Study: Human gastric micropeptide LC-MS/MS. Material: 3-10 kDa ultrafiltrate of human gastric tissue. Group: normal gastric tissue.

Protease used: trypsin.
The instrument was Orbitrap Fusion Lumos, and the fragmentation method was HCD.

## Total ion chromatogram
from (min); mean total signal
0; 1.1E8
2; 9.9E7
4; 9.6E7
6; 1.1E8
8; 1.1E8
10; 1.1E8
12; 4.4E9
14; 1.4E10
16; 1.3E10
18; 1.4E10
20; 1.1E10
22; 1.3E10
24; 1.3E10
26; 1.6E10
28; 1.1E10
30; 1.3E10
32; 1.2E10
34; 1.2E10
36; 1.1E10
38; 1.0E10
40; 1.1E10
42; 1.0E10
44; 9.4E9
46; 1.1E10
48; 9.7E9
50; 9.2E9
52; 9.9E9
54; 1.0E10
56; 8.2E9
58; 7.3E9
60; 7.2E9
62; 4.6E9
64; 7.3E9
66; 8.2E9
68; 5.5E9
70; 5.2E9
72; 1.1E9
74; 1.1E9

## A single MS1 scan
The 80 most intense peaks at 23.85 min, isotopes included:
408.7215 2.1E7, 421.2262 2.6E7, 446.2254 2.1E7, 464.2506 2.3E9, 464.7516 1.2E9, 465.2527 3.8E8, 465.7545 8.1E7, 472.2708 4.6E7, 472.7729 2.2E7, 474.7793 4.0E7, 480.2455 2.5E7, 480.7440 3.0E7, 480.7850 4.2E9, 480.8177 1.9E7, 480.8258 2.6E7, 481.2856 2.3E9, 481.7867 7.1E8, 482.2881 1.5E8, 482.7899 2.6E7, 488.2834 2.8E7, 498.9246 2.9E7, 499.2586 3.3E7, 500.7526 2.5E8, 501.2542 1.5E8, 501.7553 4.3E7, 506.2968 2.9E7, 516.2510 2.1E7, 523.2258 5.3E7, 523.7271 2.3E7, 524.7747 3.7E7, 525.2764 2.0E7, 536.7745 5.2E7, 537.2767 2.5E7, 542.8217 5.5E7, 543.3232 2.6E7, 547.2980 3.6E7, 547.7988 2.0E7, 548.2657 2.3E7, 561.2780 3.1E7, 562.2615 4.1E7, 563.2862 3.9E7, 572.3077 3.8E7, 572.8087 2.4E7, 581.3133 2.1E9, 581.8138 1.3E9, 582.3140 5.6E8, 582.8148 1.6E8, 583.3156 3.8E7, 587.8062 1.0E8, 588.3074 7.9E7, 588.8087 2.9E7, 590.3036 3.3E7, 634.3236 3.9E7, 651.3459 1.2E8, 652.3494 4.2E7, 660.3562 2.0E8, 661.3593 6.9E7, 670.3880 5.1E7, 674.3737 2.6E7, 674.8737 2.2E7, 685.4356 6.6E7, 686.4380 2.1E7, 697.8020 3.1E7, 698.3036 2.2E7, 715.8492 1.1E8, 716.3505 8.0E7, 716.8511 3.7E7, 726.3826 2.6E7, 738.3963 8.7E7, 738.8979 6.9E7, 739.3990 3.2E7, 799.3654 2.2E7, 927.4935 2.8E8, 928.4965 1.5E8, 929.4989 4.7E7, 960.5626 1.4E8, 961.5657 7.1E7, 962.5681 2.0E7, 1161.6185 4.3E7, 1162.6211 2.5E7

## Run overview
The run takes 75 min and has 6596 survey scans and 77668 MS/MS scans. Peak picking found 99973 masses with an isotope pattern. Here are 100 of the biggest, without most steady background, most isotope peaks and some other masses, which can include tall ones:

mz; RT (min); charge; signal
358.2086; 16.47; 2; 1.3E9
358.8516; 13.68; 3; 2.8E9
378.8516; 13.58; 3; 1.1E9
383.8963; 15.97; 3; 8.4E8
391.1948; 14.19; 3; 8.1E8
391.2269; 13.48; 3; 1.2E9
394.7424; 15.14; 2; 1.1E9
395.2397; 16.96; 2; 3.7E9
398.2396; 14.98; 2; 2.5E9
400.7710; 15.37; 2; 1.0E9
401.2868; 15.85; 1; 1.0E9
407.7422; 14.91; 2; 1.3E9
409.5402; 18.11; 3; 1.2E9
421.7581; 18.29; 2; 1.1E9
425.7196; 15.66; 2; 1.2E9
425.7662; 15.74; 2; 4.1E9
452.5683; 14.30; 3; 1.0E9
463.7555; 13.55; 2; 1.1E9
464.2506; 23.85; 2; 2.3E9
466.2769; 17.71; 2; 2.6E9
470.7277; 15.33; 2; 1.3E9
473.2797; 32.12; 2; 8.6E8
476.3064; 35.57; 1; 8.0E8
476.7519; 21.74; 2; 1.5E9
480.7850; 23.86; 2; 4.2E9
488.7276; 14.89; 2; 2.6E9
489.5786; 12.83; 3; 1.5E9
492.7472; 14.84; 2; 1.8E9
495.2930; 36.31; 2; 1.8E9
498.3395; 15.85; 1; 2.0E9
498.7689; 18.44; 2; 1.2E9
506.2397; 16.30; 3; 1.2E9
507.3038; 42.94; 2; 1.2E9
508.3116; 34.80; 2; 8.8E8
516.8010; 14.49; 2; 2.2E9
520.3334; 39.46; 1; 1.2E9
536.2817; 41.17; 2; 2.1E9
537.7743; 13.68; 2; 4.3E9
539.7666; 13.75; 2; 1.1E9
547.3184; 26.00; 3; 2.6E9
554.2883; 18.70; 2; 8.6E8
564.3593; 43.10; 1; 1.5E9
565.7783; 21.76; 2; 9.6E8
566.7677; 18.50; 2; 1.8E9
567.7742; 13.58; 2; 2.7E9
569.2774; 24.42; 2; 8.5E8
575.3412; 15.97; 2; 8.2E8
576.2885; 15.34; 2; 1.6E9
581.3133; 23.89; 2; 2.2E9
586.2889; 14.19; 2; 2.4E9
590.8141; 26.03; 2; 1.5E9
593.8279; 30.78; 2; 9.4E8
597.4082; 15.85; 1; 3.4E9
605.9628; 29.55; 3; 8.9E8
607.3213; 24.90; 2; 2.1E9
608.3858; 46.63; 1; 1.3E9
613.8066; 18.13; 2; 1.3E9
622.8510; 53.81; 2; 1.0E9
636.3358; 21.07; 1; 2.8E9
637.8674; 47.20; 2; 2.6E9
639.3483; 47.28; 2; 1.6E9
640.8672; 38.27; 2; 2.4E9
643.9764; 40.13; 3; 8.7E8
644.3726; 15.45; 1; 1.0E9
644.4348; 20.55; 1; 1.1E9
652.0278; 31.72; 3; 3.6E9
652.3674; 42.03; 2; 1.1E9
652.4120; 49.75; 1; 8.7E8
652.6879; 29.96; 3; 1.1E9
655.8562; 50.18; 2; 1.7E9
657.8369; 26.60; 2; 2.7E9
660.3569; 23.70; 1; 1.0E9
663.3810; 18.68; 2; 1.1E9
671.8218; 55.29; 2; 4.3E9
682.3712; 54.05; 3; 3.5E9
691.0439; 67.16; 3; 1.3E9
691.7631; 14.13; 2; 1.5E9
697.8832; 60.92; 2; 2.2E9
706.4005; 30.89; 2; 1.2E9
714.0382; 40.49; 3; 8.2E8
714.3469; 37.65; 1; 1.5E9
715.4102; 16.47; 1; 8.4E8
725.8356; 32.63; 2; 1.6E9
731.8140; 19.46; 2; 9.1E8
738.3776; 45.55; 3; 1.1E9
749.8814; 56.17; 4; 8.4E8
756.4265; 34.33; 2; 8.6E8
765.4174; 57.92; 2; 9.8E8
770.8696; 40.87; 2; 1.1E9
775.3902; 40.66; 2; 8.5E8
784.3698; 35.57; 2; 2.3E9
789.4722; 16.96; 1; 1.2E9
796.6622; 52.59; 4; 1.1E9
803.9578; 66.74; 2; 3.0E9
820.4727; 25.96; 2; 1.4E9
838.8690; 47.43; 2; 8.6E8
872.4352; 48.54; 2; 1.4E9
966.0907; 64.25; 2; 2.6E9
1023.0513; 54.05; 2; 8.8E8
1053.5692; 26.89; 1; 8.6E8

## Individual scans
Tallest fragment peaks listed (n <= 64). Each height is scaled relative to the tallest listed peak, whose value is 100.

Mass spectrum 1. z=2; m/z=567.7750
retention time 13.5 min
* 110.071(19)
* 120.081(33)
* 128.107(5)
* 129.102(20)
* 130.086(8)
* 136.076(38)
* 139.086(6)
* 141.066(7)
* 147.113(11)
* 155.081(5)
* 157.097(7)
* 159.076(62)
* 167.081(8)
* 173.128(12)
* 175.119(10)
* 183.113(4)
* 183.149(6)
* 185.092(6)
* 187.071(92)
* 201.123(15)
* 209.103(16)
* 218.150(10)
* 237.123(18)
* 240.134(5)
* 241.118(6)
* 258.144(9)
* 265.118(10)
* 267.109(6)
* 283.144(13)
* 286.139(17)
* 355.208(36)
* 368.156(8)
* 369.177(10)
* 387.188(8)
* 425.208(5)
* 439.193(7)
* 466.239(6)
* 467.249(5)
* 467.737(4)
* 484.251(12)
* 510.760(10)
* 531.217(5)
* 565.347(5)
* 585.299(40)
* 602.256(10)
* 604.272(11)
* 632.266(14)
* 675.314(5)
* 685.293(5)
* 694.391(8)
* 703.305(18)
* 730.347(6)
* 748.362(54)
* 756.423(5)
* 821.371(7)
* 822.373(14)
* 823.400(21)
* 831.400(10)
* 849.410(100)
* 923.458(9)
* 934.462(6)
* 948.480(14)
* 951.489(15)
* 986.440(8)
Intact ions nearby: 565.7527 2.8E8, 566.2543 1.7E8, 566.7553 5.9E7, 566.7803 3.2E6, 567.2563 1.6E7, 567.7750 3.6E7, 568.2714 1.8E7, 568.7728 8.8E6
Peaks accounted for: 147.113 [y1+], 218.150 [y2+], 355.208 [y3+], 484.251 [y4+], 585.299 [y5+], 748.362 [y6+], 849.410 [y7+], 425.208 [y7++], 948.480 [y8+], 187.071 [b2+], 286.139 [b3+], 387.188 [b4+], 129.102 [y1-H2O+], 130.086 [y1-NH3+], 201.123 [y2-NH3+], 466.239 [y4-H2O+], 730.347 [y6-H2O+], 831.400 [y7-H2O+], 369.177 [b4-H2O+], 159.076 [a2+], 258.144 [a3+], 209.103 [int. HA], 237.123 [int. TY-CO], 265.118 [int. TY], 267.109 [int. EH], 368.156 [int. TEH], 439.193 [int. TEHA], 531.217 [int. YTEH], 110.071 [imm(H)], 136.076 [imm(Y)]
Candidate: DAVTYTEHAK (confidence 99%)
From: Histone H4 (H4C1, P62805)

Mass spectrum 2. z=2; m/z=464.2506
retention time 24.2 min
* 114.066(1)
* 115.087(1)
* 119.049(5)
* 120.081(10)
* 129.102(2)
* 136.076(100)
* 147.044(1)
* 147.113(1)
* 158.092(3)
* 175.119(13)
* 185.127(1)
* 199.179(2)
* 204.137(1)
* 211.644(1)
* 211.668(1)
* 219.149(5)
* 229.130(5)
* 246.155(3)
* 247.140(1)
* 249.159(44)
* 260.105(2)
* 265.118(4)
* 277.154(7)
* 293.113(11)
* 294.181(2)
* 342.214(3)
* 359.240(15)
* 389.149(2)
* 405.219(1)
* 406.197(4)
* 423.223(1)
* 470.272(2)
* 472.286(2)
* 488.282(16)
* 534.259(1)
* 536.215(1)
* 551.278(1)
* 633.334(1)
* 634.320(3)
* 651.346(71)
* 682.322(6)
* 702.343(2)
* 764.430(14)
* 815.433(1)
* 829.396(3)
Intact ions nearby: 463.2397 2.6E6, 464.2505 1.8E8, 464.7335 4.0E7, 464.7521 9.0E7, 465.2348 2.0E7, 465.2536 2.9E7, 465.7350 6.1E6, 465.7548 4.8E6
Peaks accounted for: 175.119 [y1+], 246.155 [y2+], 359.240 [y3+], 488.282 [y4+], 651.346 [y5+], 764.430 [y6+], 277.154 [b2+], 158.092 [y1-NH3+], 229.130 [y2-NH3+], 342.214 [y3-NH3+], 470.272 [y4-H2O+], 633.334 [y5-H2O+], 634.320 [y5-NH3+], 249.159 [a2+], 185.127 [int. IA], 265.118 [int. YE-CO], 293.113 [int. YE], 406.197 [int. LYE], 136.076 [imm(Y)]
Candidate: YLYEIAR (confidence 99%)
From: Albumin (ALB, P02768)
Probably co-isolated: VFMQEFK, 2+, precursor 464.73. Ions: 147.113 [y1+], 294.181 [y2+], 423.223 [y3+], 551.278 [y4+], 682.322 [y5+], 829.396 [y6+]

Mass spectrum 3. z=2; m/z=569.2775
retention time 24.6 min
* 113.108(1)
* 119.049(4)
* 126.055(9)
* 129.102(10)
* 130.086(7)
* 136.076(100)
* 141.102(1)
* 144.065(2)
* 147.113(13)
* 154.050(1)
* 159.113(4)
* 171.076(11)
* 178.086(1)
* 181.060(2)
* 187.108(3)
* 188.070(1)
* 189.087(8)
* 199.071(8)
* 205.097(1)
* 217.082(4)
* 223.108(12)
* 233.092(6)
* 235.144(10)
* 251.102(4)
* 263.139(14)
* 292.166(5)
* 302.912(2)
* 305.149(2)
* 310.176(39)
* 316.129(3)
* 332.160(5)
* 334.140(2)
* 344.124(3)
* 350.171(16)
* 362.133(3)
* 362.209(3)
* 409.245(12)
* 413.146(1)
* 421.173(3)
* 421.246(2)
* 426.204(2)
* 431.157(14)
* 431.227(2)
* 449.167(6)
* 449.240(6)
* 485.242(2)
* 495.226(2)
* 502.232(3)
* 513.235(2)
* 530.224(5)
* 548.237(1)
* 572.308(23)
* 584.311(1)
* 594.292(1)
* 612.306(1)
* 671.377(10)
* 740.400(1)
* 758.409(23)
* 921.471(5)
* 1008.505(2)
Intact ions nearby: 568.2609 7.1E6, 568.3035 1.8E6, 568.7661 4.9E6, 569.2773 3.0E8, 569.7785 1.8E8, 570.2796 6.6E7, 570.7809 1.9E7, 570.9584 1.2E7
Peaks accounted for: 147.113 [y1+], 310.176 [y2+], 409.245 [y3+], 572.308 [y4+], 671.377 [y5+], 758.409 [y6+], 921.471 [y7+], 1008.505 [y8+], 217.082 [b2+], 129.102 [y1-H2O+], 130.086 [y1-NH3+], 292.166 [y2-H2O+], 740.400 [y6-H2O+], 199.071 [b2-H2O+], 362.133 [b3-H2O+], 449.167 [b4-H2O+], 548.237 [b5-H2O+], 189.087 [a2+], 159.113 [int. SV-CO], 187.108 [int. SV], 223.108 [int. SY-CO], 233.092 [int. SY-H2O], 235.144 [int. VY-CO], 251.102 [int. SY], 263.139 [int. VY], 332.160 [int. YSV-H2O], 350.171 [int. YSV], 362.209 [int. VYV], 426.204 [int. YVY], 449.240 [int. SVYV], 513.235 [int. YSVY], 136.076 [imm(Y)]
Candidate: ESYSVYVYK (confidence 99%)
From: Histone H2B type 1-D (H2BC5, P58876) (or a close relative)

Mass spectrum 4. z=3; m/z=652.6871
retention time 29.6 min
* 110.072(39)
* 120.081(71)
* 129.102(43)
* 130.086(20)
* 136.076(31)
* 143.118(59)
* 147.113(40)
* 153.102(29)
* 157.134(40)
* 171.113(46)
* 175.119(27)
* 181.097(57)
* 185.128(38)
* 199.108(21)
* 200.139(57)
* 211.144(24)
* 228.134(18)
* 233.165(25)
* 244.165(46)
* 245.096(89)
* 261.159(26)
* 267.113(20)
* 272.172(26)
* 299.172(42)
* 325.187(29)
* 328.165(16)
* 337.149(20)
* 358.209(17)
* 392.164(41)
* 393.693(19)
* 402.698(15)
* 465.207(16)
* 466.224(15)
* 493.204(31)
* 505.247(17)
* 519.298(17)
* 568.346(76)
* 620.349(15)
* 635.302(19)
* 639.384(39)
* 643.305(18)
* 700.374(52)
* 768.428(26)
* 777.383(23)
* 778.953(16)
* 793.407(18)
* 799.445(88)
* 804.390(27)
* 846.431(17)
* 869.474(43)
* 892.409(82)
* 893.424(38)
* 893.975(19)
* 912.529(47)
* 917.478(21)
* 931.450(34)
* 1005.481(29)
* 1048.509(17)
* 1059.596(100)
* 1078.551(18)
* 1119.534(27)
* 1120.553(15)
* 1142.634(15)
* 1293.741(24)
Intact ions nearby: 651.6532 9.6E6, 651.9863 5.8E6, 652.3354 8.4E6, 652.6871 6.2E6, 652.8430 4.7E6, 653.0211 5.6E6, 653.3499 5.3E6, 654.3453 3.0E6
Peaks accounted for: 147.113 [y1+], 244.165 [y2+], 358.209 [y3+], 568.346 [y5+], 639.384 [y6+], 768.428 [y7+], 869.474 [y8+], 1293.741 [y12+], 171.113 [b2+], 129.102 [y1-H2O+], 130.086 [y1-NH3+], 153.102 [b2-H2O+], 143.118 [a2+], 325.187 [int. PLN], 465.207 [int. EHPT], 493.204 [int. PEEH], 110.072 [imm(H)]
Candidate: VAPEEHPTLLTEAPLNPK (confidence 99%)
From: Actin, aortic smooth muscle (ACTA2, P62736) (or a close relative)
Probably co-isolated: PM(+15.99)FIVNTNVPR, 2+, precursor 652.34. Ions: 175.119 [y1+], 245.096 [b2+], 272.172 [y2+], 392.164 [b3+], 505.247 [b4+], 700.374 [y6+], 799.445 [y7+], 912.529 [y8+], 1059.596 [y9+]

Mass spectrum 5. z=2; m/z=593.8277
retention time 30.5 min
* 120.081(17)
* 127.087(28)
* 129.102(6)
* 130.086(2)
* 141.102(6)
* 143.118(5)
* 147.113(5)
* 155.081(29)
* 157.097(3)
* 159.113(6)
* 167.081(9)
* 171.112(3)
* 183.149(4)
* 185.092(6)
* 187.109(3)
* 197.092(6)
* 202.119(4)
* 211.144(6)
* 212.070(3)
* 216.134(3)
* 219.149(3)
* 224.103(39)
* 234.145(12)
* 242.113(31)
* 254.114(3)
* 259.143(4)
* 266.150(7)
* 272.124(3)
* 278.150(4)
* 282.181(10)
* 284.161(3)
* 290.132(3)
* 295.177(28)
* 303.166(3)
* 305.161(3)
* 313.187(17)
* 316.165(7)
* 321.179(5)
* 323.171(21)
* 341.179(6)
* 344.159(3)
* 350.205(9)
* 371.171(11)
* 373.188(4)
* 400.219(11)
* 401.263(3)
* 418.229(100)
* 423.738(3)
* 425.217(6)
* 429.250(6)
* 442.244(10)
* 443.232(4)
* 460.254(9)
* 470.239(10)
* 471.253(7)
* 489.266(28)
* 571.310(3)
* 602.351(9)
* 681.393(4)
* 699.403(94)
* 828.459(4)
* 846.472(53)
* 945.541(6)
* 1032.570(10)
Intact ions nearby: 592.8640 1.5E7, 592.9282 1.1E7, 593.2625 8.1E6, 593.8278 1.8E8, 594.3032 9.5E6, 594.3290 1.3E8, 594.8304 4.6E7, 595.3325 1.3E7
Peaks accounted for: 147.113 [y1+], 234.145 [y2+], 321.179 [y3+], 418.229 [y4+], 489.266 [y5+], 602.351 [y6+], 699.403 [y7+], 350.205 [y7++], 846.472 [y8+], 423.738 [y8++], 945.541 [y9+], 1032.570 [y10+], 155.081 [b2+], 242.113 [b3+], 341.179 [b4+], 129.102 [y1-H2O+], 130.086 [y1-NH3+], 216.134 [y2-H2O+], 303.166 [y3-H2O+], 400.219 [y4-H2O+], 471.253 [y5-H2O+], 681.393 [y7-H2O+], 828.459 [y8-H2O+], 224.103 [b3-H2O+], 323.171 [b4-H2O+], 470.239 [b5-H2O+], 127.087 [a2+], 313.187 [a4+], 157.097 [int. PS-CO], 159.113 [int. SV-CO], 167.081 [int. PS-H2O], 183.149 [int. PL-CO], 185.092 [int. PS], 187.109 [int. SV], 211.144 [int. PL], 254.114 [int. PSS-H2O], 266.150 [int. PSV-H2O], 272.124 [int. PSS], 282.181 [int. PLA], 284.161 [int. PSV], 429.250 [int. FPLA], 120.081 [imm(F)]
Candidate: GPSVFPLAPSSK (confidence 99%)
From: Immunoglobulin gamma-1 heavy chain (P0DOX5) (or a close relative)

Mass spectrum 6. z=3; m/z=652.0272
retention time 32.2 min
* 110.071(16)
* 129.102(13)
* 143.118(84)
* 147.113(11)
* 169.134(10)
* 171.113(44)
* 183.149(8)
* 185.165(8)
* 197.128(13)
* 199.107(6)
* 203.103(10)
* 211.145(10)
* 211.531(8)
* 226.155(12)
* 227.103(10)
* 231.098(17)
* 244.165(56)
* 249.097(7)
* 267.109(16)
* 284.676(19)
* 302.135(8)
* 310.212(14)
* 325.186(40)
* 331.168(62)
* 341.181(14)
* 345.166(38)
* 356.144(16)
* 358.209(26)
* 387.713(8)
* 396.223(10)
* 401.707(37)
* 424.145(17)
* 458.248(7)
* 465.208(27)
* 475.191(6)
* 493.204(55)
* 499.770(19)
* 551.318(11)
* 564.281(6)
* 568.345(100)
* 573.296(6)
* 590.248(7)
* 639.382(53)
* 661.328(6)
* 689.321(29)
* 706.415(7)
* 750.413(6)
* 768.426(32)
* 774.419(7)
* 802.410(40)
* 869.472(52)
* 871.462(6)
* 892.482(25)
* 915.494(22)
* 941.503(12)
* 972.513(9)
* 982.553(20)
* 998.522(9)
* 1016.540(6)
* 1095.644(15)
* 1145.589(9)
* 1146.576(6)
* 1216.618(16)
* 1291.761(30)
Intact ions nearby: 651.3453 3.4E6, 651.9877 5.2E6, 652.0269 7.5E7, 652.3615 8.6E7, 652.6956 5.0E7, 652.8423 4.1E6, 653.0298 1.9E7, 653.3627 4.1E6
Peaks accounted for: 147.113 [y1+], 244.165 [y2+], 358.209 [y3+], 568.345 [y5+], 284.676 [y5++], 639.382 [y6+], 768.426 [y7+], 869.472 [y8+], 982.553 [y9+], 1095.644 [y10+], 1291.761 [y12+], 892.482 [y16++], 171.113 [b2+], 972.513 [b9+], 129.102 [y1-H2O+], 226.155 [y2-H2O+], 341.181 [y3-NH3+], 551.318 [y5-NH3+], 750.413 [y7-H2O+], 143.118 [a2+], 169.134 [int. PV-CO], 183.149 [int. PL-CO], 197.128 [int. PV], 199.107 [int. PE-CO], 203.103 [int. TE-CO], 211.145 [int. PL], 227.103 [int. PE], 231.098 [int. TE], 249.097 [int. EH-H2O], 267.109 [int. EH], 302.135 [int. TEA], 310.212 [int. PVL], 325.186 [int. PLN], 356.144 [int. PEE], 396.223 [int. APLN], 493.204 [int. PEEH], 689.321 [int. PEEHPV], 110.071 [imm(H)]
Candidate: VAPEEHPVLLTEAPLNPK (confidence 95%)
From: Actin, cytoplasmic 2 (ACTG1, P63261) (or a close relative)

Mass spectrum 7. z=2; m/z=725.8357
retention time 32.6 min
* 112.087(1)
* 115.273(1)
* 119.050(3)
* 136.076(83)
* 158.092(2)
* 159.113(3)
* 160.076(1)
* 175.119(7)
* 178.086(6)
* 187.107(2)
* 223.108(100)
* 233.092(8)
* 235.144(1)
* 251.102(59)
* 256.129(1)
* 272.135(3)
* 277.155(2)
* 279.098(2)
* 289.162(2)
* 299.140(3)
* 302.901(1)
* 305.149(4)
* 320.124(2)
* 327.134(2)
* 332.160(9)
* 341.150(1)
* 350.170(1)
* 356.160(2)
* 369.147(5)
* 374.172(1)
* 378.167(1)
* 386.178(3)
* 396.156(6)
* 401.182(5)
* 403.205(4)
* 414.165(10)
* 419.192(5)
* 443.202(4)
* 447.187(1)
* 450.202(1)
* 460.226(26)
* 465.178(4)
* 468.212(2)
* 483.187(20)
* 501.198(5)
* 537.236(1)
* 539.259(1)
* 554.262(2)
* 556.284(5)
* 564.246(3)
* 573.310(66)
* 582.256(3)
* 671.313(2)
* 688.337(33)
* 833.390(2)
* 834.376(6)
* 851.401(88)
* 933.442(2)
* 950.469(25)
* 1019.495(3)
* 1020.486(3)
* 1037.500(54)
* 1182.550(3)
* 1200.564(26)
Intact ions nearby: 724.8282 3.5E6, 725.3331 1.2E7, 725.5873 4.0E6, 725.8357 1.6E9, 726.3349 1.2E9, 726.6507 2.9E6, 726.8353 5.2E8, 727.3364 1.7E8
Peaks accounted for: 175.119 [y1+], 289.162 [y2+], 403.205 [y3+], 460.226 [y4+], 573.310 [y5+], 688.337 [y6+], 851.401 [y7+], 950.469 [y8+], 1037.500 [y9+], 1200.564 [y10+], 251.102 [b2+], 414.165 [b3+], 501.198 [b4+], 158.092 [y1-NH3+], 272.135 [y2-NH3+], 443.202 [y4-NH3+], 556.284 [y5-NH3+], 671.313 [y6-NH3+], 833.390 [y7-H2O+], 834.376 [y7-NH3+], 933.442 [y8-NH3+], 1019.495 [y9-H2O+], 1182.550 [y10-H2O+], 233.092 [b2-H2O+], 396.156 [b3-H2O+], 483.187 [b4-H2O+], 582.256 [b5-H2O+], 223.108 [a2+], 159.113 [int. SV-CO], 187.107 [int. SV], 279.098 [int. YD], 299.140 [int. YY-CO], 327.134 [int. YY], 332.160 [int. YSV-H2O], 350.170 [int. YSV], 378.167 [int. VYD], 112.087 [imm(R-NH3)], 136.076 [imm(Y)]
Candidate: SYYSVYDLGNNR (confidence 99%)
From: Gastricsin (PGC, P20142)

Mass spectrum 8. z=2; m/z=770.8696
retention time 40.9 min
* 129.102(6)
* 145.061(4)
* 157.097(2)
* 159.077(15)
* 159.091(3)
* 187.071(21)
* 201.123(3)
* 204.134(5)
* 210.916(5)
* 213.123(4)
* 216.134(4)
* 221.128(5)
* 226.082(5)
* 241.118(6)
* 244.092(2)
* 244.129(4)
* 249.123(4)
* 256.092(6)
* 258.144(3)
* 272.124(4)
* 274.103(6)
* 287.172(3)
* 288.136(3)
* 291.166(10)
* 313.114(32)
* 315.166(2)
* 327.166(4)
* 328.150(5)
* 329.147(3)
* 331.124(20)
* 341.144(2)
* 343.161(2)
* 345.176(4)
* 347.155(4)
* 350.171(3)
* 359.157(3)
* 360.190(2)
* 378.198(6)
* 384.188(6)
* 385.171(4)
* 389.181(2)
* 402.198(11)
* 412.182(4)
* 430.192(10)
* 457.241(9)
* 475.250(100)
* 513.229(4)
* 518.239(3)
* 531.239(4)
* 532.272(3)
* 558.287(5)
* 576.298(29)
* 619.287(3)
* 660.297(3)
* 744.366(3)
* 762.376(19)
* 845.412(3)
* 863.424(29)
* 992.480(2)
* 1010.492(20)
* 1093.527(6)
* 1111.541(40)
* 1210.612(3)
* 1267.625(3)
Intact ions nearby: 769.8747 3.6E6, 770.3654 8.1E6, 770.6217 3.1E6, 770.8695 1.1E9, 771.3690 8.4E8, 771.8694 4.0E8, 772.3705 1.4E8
Peaks accounted for: 204.134 [y2+], 291.166 [y3+], 378.198 [y4+], 475.250 [y5+], 576.298 [y6+], 762.376 [y7+], 863.424 [y8+], 1010.492 [y9+], 1111.541 [y10+], 1210.612 [y11+], 1267.625 [y12+], 187.071 [b2+], 274.103 [b3+], 331.124 [b4+], 430.192 [b5+], 531.239 [b6+], 129.102 [y1-H2O+], 360.190 [y4-H2O+], 457.241 [y5-H2O+], 558.287 [y6-H2O+], 744.366 [y7-H2O+], 845.412 [y8-H2O+], 992.480 [y9-H2O+], 1093.527 [y10-H2O+], 256.092 [b3-H2O+], 313.114 [b4-H2O+], 412.182 [b5-H2O+], 513.229 [b6-H2O+], 660.297 [b7-H2O+], 159.077 [a2+], 402.198 [a5+], 145.061 [int. SG], 157.097 [int. GV], 201.123 [int. VT], 221.128 [int. TF-CO], 244.129 [int. SGV], 249.123 [int. TF], 258.144 [int. GVT], 272.124 [int. PSS], 288.136 [int. TW], 315.166 [int. ASGV], 329.147 [int. PSSG], 345.176 [int. SGVT], 350.171 [int. TFT], 389.181 [int. TWT], 159.091 [imm(W)]
Candidate: DASGVTFTWTPSSGK (confidence 99%)
From: Immunoglobulin heavy constant alpha 1 (IGHA1, P01876)

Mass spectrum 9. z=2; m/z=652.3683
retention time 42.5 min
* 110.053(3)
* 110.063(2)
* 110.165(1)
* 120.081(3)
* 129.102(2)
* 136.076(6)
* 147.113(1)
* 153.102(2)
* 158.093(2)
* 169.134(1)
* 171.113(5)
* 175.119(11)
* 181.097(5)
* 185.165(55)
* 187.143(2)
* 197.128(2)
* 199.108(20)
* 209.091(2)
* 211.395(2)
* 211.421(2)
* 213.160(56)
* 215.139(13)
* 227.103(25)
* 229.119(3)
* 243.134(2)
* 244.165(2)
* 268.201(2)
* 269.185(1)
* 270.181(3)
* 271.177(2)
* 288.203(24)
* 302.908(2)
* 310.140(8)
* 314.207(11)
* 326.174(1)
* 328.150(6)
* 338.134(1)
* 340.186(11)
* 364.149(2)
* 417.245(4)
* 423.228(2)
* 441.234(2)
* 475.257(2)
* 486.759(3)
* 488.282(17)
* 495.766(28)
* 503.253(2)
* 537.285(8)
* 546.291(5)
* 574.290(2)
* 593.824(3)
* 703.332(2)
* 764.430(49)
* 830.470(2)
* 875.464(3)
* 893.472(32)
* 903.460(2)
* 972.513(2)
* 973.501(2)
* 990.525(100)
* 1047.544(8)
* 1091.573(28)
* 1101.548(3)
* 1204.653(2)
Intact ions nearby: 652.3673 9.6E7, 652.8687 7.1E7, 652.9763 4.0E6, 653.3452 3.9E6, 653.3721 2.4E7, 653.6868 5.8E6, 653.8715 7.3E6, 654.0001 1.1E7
Peaks accounted for: 175.119 [y1+], 288.203 [y2+], 417.245 [y3+], 488.282 [y4+], 326.174 [y5++], 764.430 [y6+], 893.472 [y7+], 990.525 [y8+], 495.766 [y8++], 1091.573 [y9+], 546.291 [y9++], 1204.653 [y10+], 213.160 [b2+], 314.207 [b3+], 158.093 [y1-NH3+], 271.177 [y2-NH3+], 875.464 [y7-H2O+], 972.513 [y8-H2O+], 973.501 [y8-NH3+], 486.759 [y8-H2O++], 537.285 [y9-H2O++], 593.824 [y10-H2O++], 185.165 [a2+], 171.113 [int. TP-CO], 181.097 [int. TP-H2O], 187.143 [int. LT-CO], 197.128 [int. LT-H2O], 199.108 [int. TP], 209.091 [int. PE-H2O], 215.139 [int. LT], 227.103 [int. PE], 243.134 [int. EL], 310.140 [int. TPE-H2O], 328.150 [int. TPE], 340.186 [int. PEL], 364.149 [int. YAE], 441.234 [int. LTPE], 503.253 [int. PELY], 574.290 [int. PELYA], 703.332 [int. PELYAE], 136.076 [imm(Y)]
Candidate: VLTPELYAELR (confidence 99%)
From: Creatine kinase B-type (CKB, P12277)

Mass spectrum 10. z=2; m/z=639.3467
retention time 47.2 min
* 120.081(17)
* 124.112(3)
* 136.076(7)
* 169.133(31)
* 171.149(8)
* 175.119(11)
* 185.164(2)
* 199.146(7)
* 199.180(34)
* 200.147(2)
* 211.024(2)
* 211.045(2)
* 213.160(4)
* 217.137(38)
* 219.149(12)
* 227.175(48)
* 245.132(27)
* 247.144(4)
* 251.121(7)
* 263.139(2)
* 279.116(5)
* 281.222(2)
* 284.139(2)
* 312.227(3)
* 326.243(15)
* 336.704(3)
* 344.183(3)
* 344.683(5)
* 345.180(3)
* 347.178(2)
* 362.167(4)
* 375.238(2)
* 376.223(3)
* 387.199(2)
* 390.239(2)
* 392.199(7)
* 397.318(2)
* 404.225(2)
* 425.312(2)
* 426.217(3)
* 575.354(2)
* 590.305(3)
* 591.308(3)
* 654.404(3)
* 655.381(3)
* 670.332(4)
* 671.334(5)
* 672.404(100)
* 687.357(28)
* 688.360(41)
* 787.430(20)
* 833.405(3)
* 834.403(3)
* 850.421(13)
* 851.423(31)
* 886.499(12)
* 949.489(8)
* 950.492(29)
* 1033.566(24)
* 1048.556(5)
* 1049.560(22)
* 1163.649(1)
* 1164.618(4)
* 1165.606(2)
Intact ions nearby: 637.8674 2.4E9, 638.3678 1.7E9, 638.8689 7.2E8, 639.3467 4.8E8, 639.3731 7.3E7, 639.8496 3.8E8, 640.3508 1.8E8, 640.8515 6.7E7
Peaks accounted for: 175.119 [y1+], 375.238 [y3+], 575.354 [y5+], 672.404 [y6+], 336.704 [y6++], 787.430 [y7+], 886.499 [y8+], 1033.566 [y9+], 1164.618 [y10+], 245.132 [b2+], 392.199 [b3+], 655.381 [y6-NH3+], 217.137 [a2+], 120.081 [imm(F)]
Candidate: IMFVDPSLTVR (confidence 99%)
From: Anterior gradient protein 2 homolog (AGR2, O95994) (or a close relative)

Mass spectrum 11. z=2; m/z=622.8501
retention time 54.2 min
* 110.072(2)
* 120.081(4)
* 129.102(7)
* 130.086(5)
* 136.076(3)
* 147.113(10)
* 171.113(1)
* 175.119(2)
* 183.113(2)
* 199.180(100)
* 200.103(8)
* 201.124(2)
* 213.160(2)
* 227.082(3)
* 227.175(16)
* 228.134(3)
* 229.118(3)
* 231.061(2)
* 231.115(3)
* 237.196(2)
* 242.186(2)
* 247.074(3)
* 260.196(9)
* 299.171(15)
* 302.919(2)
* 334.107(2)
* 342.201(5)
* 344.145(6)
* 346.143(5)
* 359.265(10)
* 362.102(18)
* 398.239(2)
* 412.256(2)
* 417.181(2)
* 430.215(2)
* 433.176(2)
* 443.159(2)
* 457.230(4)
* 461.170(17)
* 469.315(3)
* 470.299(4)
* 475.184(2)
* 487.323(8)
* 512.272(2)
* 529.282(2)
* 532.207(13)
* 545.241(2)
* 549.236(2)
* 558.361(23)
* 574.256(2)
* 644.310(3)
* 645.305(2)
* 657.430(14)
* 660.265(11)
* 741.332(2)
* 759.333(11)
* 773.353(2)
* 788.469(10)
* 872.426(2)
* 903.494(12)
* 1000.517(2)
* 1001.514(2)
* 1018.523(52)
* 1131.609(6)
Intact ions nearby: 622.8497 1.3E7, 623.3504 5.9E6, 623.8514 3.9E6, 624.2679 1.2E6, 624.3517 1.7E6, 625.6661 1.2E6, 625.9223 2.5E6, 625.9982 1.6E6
Peaks accounted for: 147.113 [y1+], 260.196 [y2+], 359.265 [y3+], 487.323 [y4+], 558.361 [y5+], 657.430 [y6+], 788.469 [y7+], 903.494 [y8+], 1018.523 [y9+], 1131.609 [y10+], 227.175 [b2+], 342.201 [b3+], 457.230 [b4+], 129.102 [y1-H2O+], 130.086 [y1-NH3+], 242.186 [y2-H2O+], 469.315 [y4-H2O+], 470.299 [y4-NH3+], 1000.517 [y9-H2O+], 199.180 [a2+], 171.113 [int. VA], 200.103 [int. AQ], 201.124 [int. ID-CO], 213.160 [int. VL], 228.134 [int. QV], 229.118 [int. ID], 231.061 [int. DD], 231.115 [int. MV], 247.074 [int. DM], 299.171 [int. VAQ], 344.145 [int. IDD], 346.143 [int. DMV], 362.102 [int. DDM], 398.239 [int. VAQV], 412.256 [int. AQVL], 417.181 [int. DMVA], 430.215 [int. MVAQ], 461.170 [int. DDMV], 475.184 [int. IDDM]
Candidate: LIDDMVAQVLK (confidence 99%)
From: Isocitrate dehydrogenase [NADP], mitochondrial (IDH2, P48735)

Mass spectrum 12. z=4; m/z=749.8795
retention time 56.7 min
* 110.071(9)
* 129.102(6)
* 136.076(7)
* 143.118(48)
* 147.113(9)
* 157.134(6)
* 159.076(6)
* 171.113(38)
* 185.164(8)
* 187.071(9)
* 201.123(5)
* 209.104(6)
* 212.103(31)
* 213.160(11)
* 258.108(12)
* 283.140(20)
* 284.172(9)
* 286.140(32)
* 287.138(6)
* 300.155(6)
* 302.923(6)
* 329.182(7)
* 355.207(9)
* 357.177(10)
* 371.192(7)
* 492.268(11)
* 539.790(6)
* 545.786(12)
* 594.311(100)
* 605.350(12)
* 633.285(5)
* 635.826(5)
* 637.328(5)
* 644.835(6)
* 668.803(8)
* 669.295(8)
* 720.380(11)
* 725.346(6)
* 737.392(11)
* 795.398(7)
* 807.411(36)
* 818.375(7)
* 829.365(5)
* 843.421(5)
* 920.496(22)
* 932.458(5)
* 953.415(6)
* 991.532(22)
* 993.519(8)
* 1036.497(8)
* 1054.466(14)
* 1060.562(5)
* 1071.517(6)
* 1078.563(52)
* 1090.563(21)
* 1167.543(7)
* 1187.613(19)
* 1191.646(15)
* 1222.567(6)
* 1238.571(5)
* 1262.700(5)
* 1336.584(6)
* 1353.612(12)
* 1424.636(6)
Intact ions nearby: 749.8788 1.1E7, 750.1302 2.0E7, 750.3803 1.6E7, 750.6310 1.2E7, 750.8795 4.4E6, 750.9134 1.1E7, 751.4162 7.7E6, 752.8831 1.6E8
Peaks accounted for: 147.113 [y1+], 284.172 [y2+], 355.207 [y3+], 492.268 [y4+], 605.350 [y5+], 720.380 [y6+], 807.411 [y7+], 920.496 [y8+], 991.532 [y9+], 1078.563 [y10+], 539.790 [y10++], 1191.646 [y11+], 737.392 [y14++], 1071.517 [y20++], 171.113 [b2+], 286.140 [b3+], 357.177 [b4+], 129.102 [y1-H2O+], 1060.562 [y10-H2O+], 143.118 [a2+], 329.182 [a4+], 159.076 [int. SA], 187.071 [int. AD], 201.123 [int. LS], 209.104 [int. AH], 212.103 [int. PN], 258.108 [int. ADA], 283.140 [int. PNA], 300.155 [int. DAL], 371.192 [int. ADAL], 110.071 [imm(H)]
Candidate: VADALTNAVAHVDDMPNALSALSDLHAHK (confidence 99%)
From: Hemoglobin subunit alpha (HBA1, P69905) (or a close relative)

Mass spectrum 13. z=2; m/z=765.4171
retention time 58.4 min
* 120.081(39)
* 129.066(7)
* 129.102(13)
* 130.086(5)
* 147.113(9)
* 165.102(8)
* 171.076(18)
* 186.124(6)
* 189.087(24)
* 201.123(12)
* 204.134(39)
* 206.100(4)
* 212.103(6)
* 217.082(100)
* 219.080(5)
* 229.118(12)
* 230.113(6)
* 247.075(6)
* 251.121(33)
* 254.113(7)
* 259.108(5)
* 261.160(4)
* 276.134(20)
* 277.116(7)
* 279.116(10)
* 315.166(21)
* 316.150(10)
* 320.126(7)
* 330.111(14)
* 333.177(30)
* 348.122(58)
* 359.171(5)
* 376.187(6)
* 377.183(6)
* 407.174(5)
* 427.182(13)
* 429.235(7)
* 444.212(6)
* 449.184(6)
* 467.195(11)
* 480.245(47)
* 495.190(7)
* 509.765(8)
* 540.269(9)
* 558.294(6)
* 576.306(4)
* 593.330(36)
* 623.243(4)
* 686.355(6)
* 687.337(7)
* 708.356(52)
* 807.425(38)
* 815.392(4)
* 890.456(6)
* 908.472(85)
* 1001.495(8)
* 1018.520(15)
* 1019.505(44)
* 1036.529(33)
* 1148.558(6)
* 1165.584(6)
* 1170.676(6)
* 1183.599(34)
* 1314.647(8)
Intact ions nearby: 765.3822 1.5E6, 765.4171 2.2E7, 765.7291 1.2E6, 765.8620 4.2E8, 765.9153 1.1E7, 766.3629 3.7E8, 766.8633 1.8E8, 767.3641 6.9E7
Peaks accounted for: 147.113 [y1+], 1170.676 [y11+], 229.118 [b2+], 129.102 [y1-H2O+], 130.086 [y1-NH3+], 201.123 [a2+]
Candidate: EVMPSIQSLDALVK (confidence 60%)
From: Gastrokine-1 (GKN1, Q9NS71), if the peptide is right
Probably co-isolated: TDMFQTVDLFEGK, 2+, precursor 765.86. Ions: 204.134 [y2+], 217.082 [b2+], 333.177 [y3+], 348.122 [b3+], 480.245 [y4+], 495.190 [b4+], 593.330 [y5+], 708.356 [y6+], 807.425 [y7+], 908.472 [y8+], 1036.529 [y9+], 1183.599 [y10+], 1314.647 [y11+]

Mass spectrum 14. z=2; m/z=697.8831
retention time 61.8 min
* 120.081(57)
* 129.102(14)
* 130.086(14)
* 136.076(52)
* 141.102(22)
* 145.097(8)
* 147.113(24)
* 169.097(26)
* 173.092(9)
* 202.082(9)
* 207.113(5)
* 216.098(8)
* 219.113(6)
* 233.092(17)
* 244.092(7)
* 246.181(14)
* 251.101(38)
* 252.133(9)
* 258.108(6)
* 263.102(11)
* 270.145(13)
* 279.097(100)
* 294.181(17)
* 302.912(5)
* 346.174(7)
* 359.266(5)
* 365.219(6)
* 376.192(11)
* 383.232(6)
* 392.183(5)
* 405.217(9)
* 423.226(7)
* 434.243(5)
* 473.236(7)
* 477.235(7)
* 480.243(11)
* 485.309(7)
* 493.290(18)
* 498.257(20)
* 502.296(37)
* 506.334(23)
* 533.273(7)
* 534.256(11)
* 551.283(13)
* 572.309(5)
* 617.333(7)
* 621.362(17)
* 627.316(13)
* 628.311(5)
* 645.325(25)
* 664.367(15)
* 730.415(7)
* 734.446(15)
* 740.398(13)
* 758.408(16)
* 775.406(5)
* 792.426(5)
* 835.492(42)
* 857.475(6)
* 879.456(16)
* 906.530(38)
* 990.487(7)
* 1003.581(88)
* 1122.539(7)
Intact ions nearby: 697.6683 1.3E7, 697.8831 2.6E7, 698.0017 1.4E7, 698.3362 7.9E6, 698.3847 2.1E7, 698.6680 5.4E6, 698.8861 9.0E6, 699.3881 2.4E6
Peaks accounted for: 147.113 [y1+], 246.181 [y2+], 359.266 [y3+], 506.334 [y4+], 621.362 [y5+], 734.446 [y6+], 835.492 [y7+], 906.530 [y8+], 1003.581 [y9+], 502.296 [y9++], 279.097 [b2+], 392.183 [b3+], 129.102 [y1-H2O+], 130.086 [y1-NH3+], 493.290 [y9-H2O++], 251.101 [a2+], 141.102 [int. PA-CO], 145.097 [int. AT-CO], 169.097 [int. PA], 173.092 [int. AT], 252.133 [int. PAT-H2O], 263.102 [int. DF], 270.145 [int. PAT], 477.235 [int. TIDF], 498.257 [int. PATID], 645.325 [int. PATIDF], 120.081 [imm(F)], 136.076 [imm(Y)]
Candidate: YDLPATIDFIVK (confidence 99%)
From: Gastric triacylglycerol lipase (LIPF, P07098)

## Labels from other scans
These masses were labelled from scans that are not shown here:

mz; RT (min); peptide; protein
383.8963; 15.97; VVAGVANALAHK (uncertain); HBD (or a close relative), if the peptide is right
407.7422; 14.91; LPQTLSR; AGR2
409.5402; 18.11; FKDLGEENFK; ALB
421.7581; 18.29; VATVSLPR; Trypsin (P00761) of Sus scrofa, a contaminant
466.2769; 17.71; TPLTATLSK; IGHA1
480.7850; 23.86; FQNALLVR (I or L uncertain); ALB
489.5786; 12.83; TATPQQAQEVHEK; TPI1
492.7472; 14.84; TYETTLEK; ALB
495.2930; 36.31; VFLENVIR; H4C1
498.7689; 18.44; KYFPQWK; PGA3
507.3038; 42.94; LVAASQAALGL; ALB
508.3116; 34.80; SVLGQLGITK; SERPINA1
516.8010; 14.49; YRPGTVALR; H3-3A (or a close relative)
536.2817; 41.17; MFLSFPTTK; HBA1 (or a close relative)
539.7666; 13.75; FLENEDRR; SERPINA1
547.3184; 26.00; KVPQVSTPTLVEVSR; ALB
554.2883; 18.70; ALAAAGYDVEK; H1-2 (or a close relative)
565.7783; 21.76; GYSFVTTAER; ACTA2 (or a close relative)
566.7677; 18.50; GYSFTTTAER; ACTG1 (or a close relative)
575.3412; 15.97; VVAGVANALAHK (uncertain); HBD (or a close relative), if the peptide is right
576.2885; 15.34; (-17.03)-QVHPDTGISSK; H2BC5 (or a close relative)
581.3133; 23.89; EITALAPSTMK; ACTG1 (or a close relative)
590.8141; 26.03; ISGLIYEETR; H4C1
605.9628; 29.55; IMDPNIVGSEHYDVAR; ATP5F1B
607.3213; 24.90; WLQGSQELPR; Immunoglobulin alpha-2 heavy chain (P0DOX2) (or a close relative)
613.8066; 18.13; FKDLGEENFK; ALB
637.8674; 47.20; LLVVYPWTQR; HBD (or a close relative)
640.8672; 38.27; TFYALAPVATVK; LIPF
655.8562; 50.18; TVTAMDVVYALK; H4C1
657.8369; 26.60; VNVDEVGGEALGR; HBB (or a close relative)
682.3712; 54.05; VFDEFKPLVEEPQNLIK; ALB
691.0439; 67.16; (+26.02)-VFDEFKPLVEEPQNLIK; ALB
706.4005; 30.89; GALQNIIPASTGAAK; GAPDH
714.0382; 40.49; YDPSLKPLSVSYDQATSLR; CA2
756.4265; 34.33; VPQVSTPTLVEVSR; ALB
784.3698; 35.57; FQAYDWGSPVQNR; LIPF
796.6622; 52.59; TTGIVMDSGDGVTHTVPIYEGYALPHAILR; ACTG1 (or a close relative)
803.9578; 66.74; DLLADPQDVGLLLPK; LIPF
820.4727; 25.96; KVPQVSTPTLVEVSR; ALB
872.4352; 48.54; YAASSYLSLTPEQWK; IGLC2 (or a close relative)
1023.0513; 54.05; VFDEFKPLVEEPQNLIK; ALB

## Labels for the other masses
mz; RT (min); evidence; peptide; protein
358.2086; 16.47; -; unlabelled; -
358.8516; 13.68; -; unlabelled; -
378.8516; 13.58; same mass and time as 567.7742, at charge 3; DAVTYTEHAK; H4C1
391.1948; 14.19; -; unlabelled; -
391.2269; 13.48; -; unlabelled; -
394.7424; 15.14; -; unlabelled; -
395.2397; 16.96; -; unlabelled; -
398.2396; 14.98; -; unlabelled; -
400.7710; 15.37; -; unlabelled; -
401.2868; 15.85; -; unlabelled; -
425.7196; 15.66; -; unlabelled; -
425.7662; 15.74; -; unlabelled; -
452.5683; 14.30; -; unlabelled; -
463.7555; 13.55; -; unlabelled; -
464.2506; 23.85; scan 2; YLYEIAR; ALB
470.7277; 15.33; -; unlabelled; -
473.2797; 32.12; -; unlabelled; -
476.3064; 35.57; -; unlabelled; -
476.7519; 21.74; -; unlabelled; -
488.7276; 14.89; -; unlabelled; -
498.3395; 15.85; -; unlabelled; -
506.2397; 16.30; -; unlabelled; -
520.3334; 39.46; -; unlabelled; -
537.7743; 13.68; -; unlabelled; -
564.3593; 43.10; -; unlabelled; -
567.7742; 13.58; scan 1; DAVTYTEHAK; H4C1
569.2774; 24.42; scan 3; ESYSVYVYK; H2BC5 (or a close relative)
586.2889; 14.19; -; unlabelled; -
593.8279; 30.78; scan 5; GPSVFPLAPSSK; Immunoglobulin gamma-1 heavy chain (P0DOX5) (or a close relative)
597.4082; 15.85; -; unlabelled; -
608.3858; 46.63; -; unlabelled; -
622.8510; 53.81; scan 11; LIDDMVAQVLK; IDH2
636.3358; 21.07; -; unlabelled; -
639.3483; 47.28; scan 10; IMFVDPSLTVR; AGR2 (or a close relative)
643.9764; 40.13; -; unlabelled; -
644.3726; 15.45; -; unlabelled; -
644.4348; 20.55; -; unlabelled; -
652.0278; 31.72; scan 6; VAPEEHPVLLTEAPLNPK; ACTG1 (or a close relative)
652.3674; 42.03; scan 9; VLTPELYAELR; CKB
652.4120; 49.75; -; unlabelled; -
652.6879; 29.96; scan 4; VAPEEHPTLLTEAPLNPK; ACTA2 (or a close relative)
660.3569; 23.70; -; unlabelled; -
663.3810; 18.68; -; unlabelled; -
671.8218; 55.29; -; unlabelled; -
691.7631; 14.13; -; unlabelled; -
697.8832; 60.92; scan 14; YDLPATIDFIVK; LIPF
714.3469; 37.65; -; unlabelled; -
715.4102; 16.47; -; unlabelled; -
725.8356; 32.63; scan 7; SYYSVYDLGNNR; PGC
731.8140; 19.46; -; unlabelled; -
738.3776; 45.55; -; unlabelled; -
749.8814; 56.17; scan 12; VADALTNAVAHVDDMPNALSALSDLHAHK; HBA1 (or a close relative)
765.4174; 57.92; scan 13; EVMPSIQSLDALVK (uncertain); GKN1, if the peptide is right
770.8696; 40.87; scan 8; DASGVTFTWTPSSGK; IGHA1
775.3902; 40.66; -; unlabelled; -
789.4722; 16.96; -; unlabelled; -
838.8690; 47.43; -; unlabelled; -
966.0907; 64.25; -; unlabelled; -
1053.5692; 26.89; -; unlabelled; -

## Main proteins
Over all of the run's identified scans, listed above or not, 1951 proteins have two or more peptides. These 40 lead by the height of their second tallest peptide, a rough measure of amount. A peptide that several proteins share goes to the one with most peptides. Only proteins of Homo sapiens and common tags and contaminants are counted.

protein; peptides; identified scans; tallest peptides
Albumin (ALB, P02768); 46; 278; 5.3E9 4.2E9 3.6E9
Gastric triacylglycerol lipase (LIPF, P07098); 32; 114; 3.0E9 2.4E9 2.3E9
Histone H2A type 2-B (H2AC21, Q8IUE6); 14; 39; 2.8E9 2.4E9 2.1E8
Actin, cytoplasmic 2 (ACTG1, P63261) (or a close relative); 50; 203; 3.6E9 2.2E9 1.8E9
Histone H3.3 (H3-3A, P84243) (or a close relative); 6; 8; 2.3E9 2.2E9 8.0E7
Histone H2B type 1-D (H2BC5, P58876) (or a close relative); 8; 48; 4.3E9 2.1E9 1.6E9
Hemoglobin subunit beta (HBB, P68871); 4; 40; 2.7E9 1.9E9 1.6E9
Histone H4 (H4C1, P62805); 16; 89; 2.7E9 1.8E9 1.7E9
Hemoglobin subunit alpha (HBA1, P69905); 18; 106; 2.1E9 1.3E9 8.8E8
Anterior gradient protein 2 homolog (AGR2, O95994); 14; 74; 1.6E9 1.3E9 8.0E8
Pepsin A-3 (PGA3, P0DJD8); 9; 61; 4.7E9 1.3E9 1.2E9
Immunoglobulin heavy constant alpha 1 (IGHA1, P01876); 5; 40; 2.6E9 1.1E9 2.2E8
Actin, aortic smooth muscle (ACTA2, P62736) (or a close relative); 11; 54; 1.1E9 9.9E8 9.6E8
Immunoglobulin alpha-2 heavy chain (P0DOX2); 11; 17; 2.1E9 9.9E8 2.2E8
Alpha-1-antitrypsin (SERPINA1, P01009); 35; 127; 1.1E9 8.8E8 7.4E8
Hemoglobin subunit delta (HBD, P02042); 15; 57; 2.6E9 8.4E8 5.4E8
Histone H1.2 (H1-2, P16403); 12; 38; 8.6E8 8.2E8 7.7E8
Triosephosphate isomerase (TPI1, P60174); 19; 50; 1.5E9 7.8E8 3.4E8
Carbonic anhydrase 2 (CA2, P00918); 16; 68; 8.2E8 7.6E8 7.4E8
Gastricsin (PGC, P20142); 4; 17; 1.6E9 7.5E8 8.1E7
Isocitrate dehydrogenase [NADP], mitochondrial (IDH2, P48735); 31; 112; 1.0E9 7.2E8 6.0E8
Endoplasmic reticulum chaperone BiP (HSPA5, P11021); 42; 131; 7.1E8 6.9E8 5.0E8
ATP synthase F(1) complex subunit beta, mitochondrial (ATP5F1B, P06576); 43; 183; 8.9E8 6.8E8 6.5E8
Glyceraldehyde-3-phosphate dehydrogenase (GAPDH, P04406); 35; 167; 1.2E9 6.6E8 5.9E8
Gastrokine-1 (GKN1, Q9NS71); 7; 31; 9.8E8 5.8E8 5.2E7
Creatine kinase B-type (CKB, P12277); 22; 148; 1.1E9 5.7E8 5.3E8
Glutathione S-transferase P (GSTP1, P09211); 13; 45; 7.1E8 5.6E8 2.6E8
Profilin-1 (PFN1, P07737); 12; 53; 6.1E8 5.5E8 4.0E8
Immunoglobulin gamma-1 heavy chain (P0DOX5); 14; 67; 9.4E8 5.4E8 4.8E8
Peroxiredoxin-1 (PRDX1, Q06830); 16; 40; 5.3E8 5.1E8 3.6E8
L-lactate dehydrogenase B chain (LDHB, P07195); 16; 43; 5.7E8 5.0E8 4.8E8
Endoplasmin (HSP90B1, P14625); 42; 126; 4.9E8 4.7E8 1.9E8
Protein disulfide-isomerase A3 (PDIA3, P30101); 33; 90; 4.5E8 4.5E8 2.6E8
Aldehyde dehydrogenase 1A1 (ALDH1A1, P00352); 30; 100; 4.9E8 4.4E8 2.9E8
Transgelin (TAGLN, Q01995); 22; 62; 4.7E8 4.4E8 3.3E8
Annexin A5 (ANXA5, P08758); 21; 58; 5.2E8 4.4E8 3.6E8
Cofilin-1 (CFL1, P23528); 7; 29; 6.0E8 4.3E8 2.8E8
Fructose-bisphosphate aldolase A (ALDOA, P04075); 24; 67; 4.3E8 4.1E8 3.9E8
Aldo-keto reductase family 1 member B10 (AKR1B10, O60218); 22; 50; 7.3E8 4.1E8 3.8E8
Haptoglobin (HP, P00738); 17; 26; 5.3E8 4.1E8 3.1E8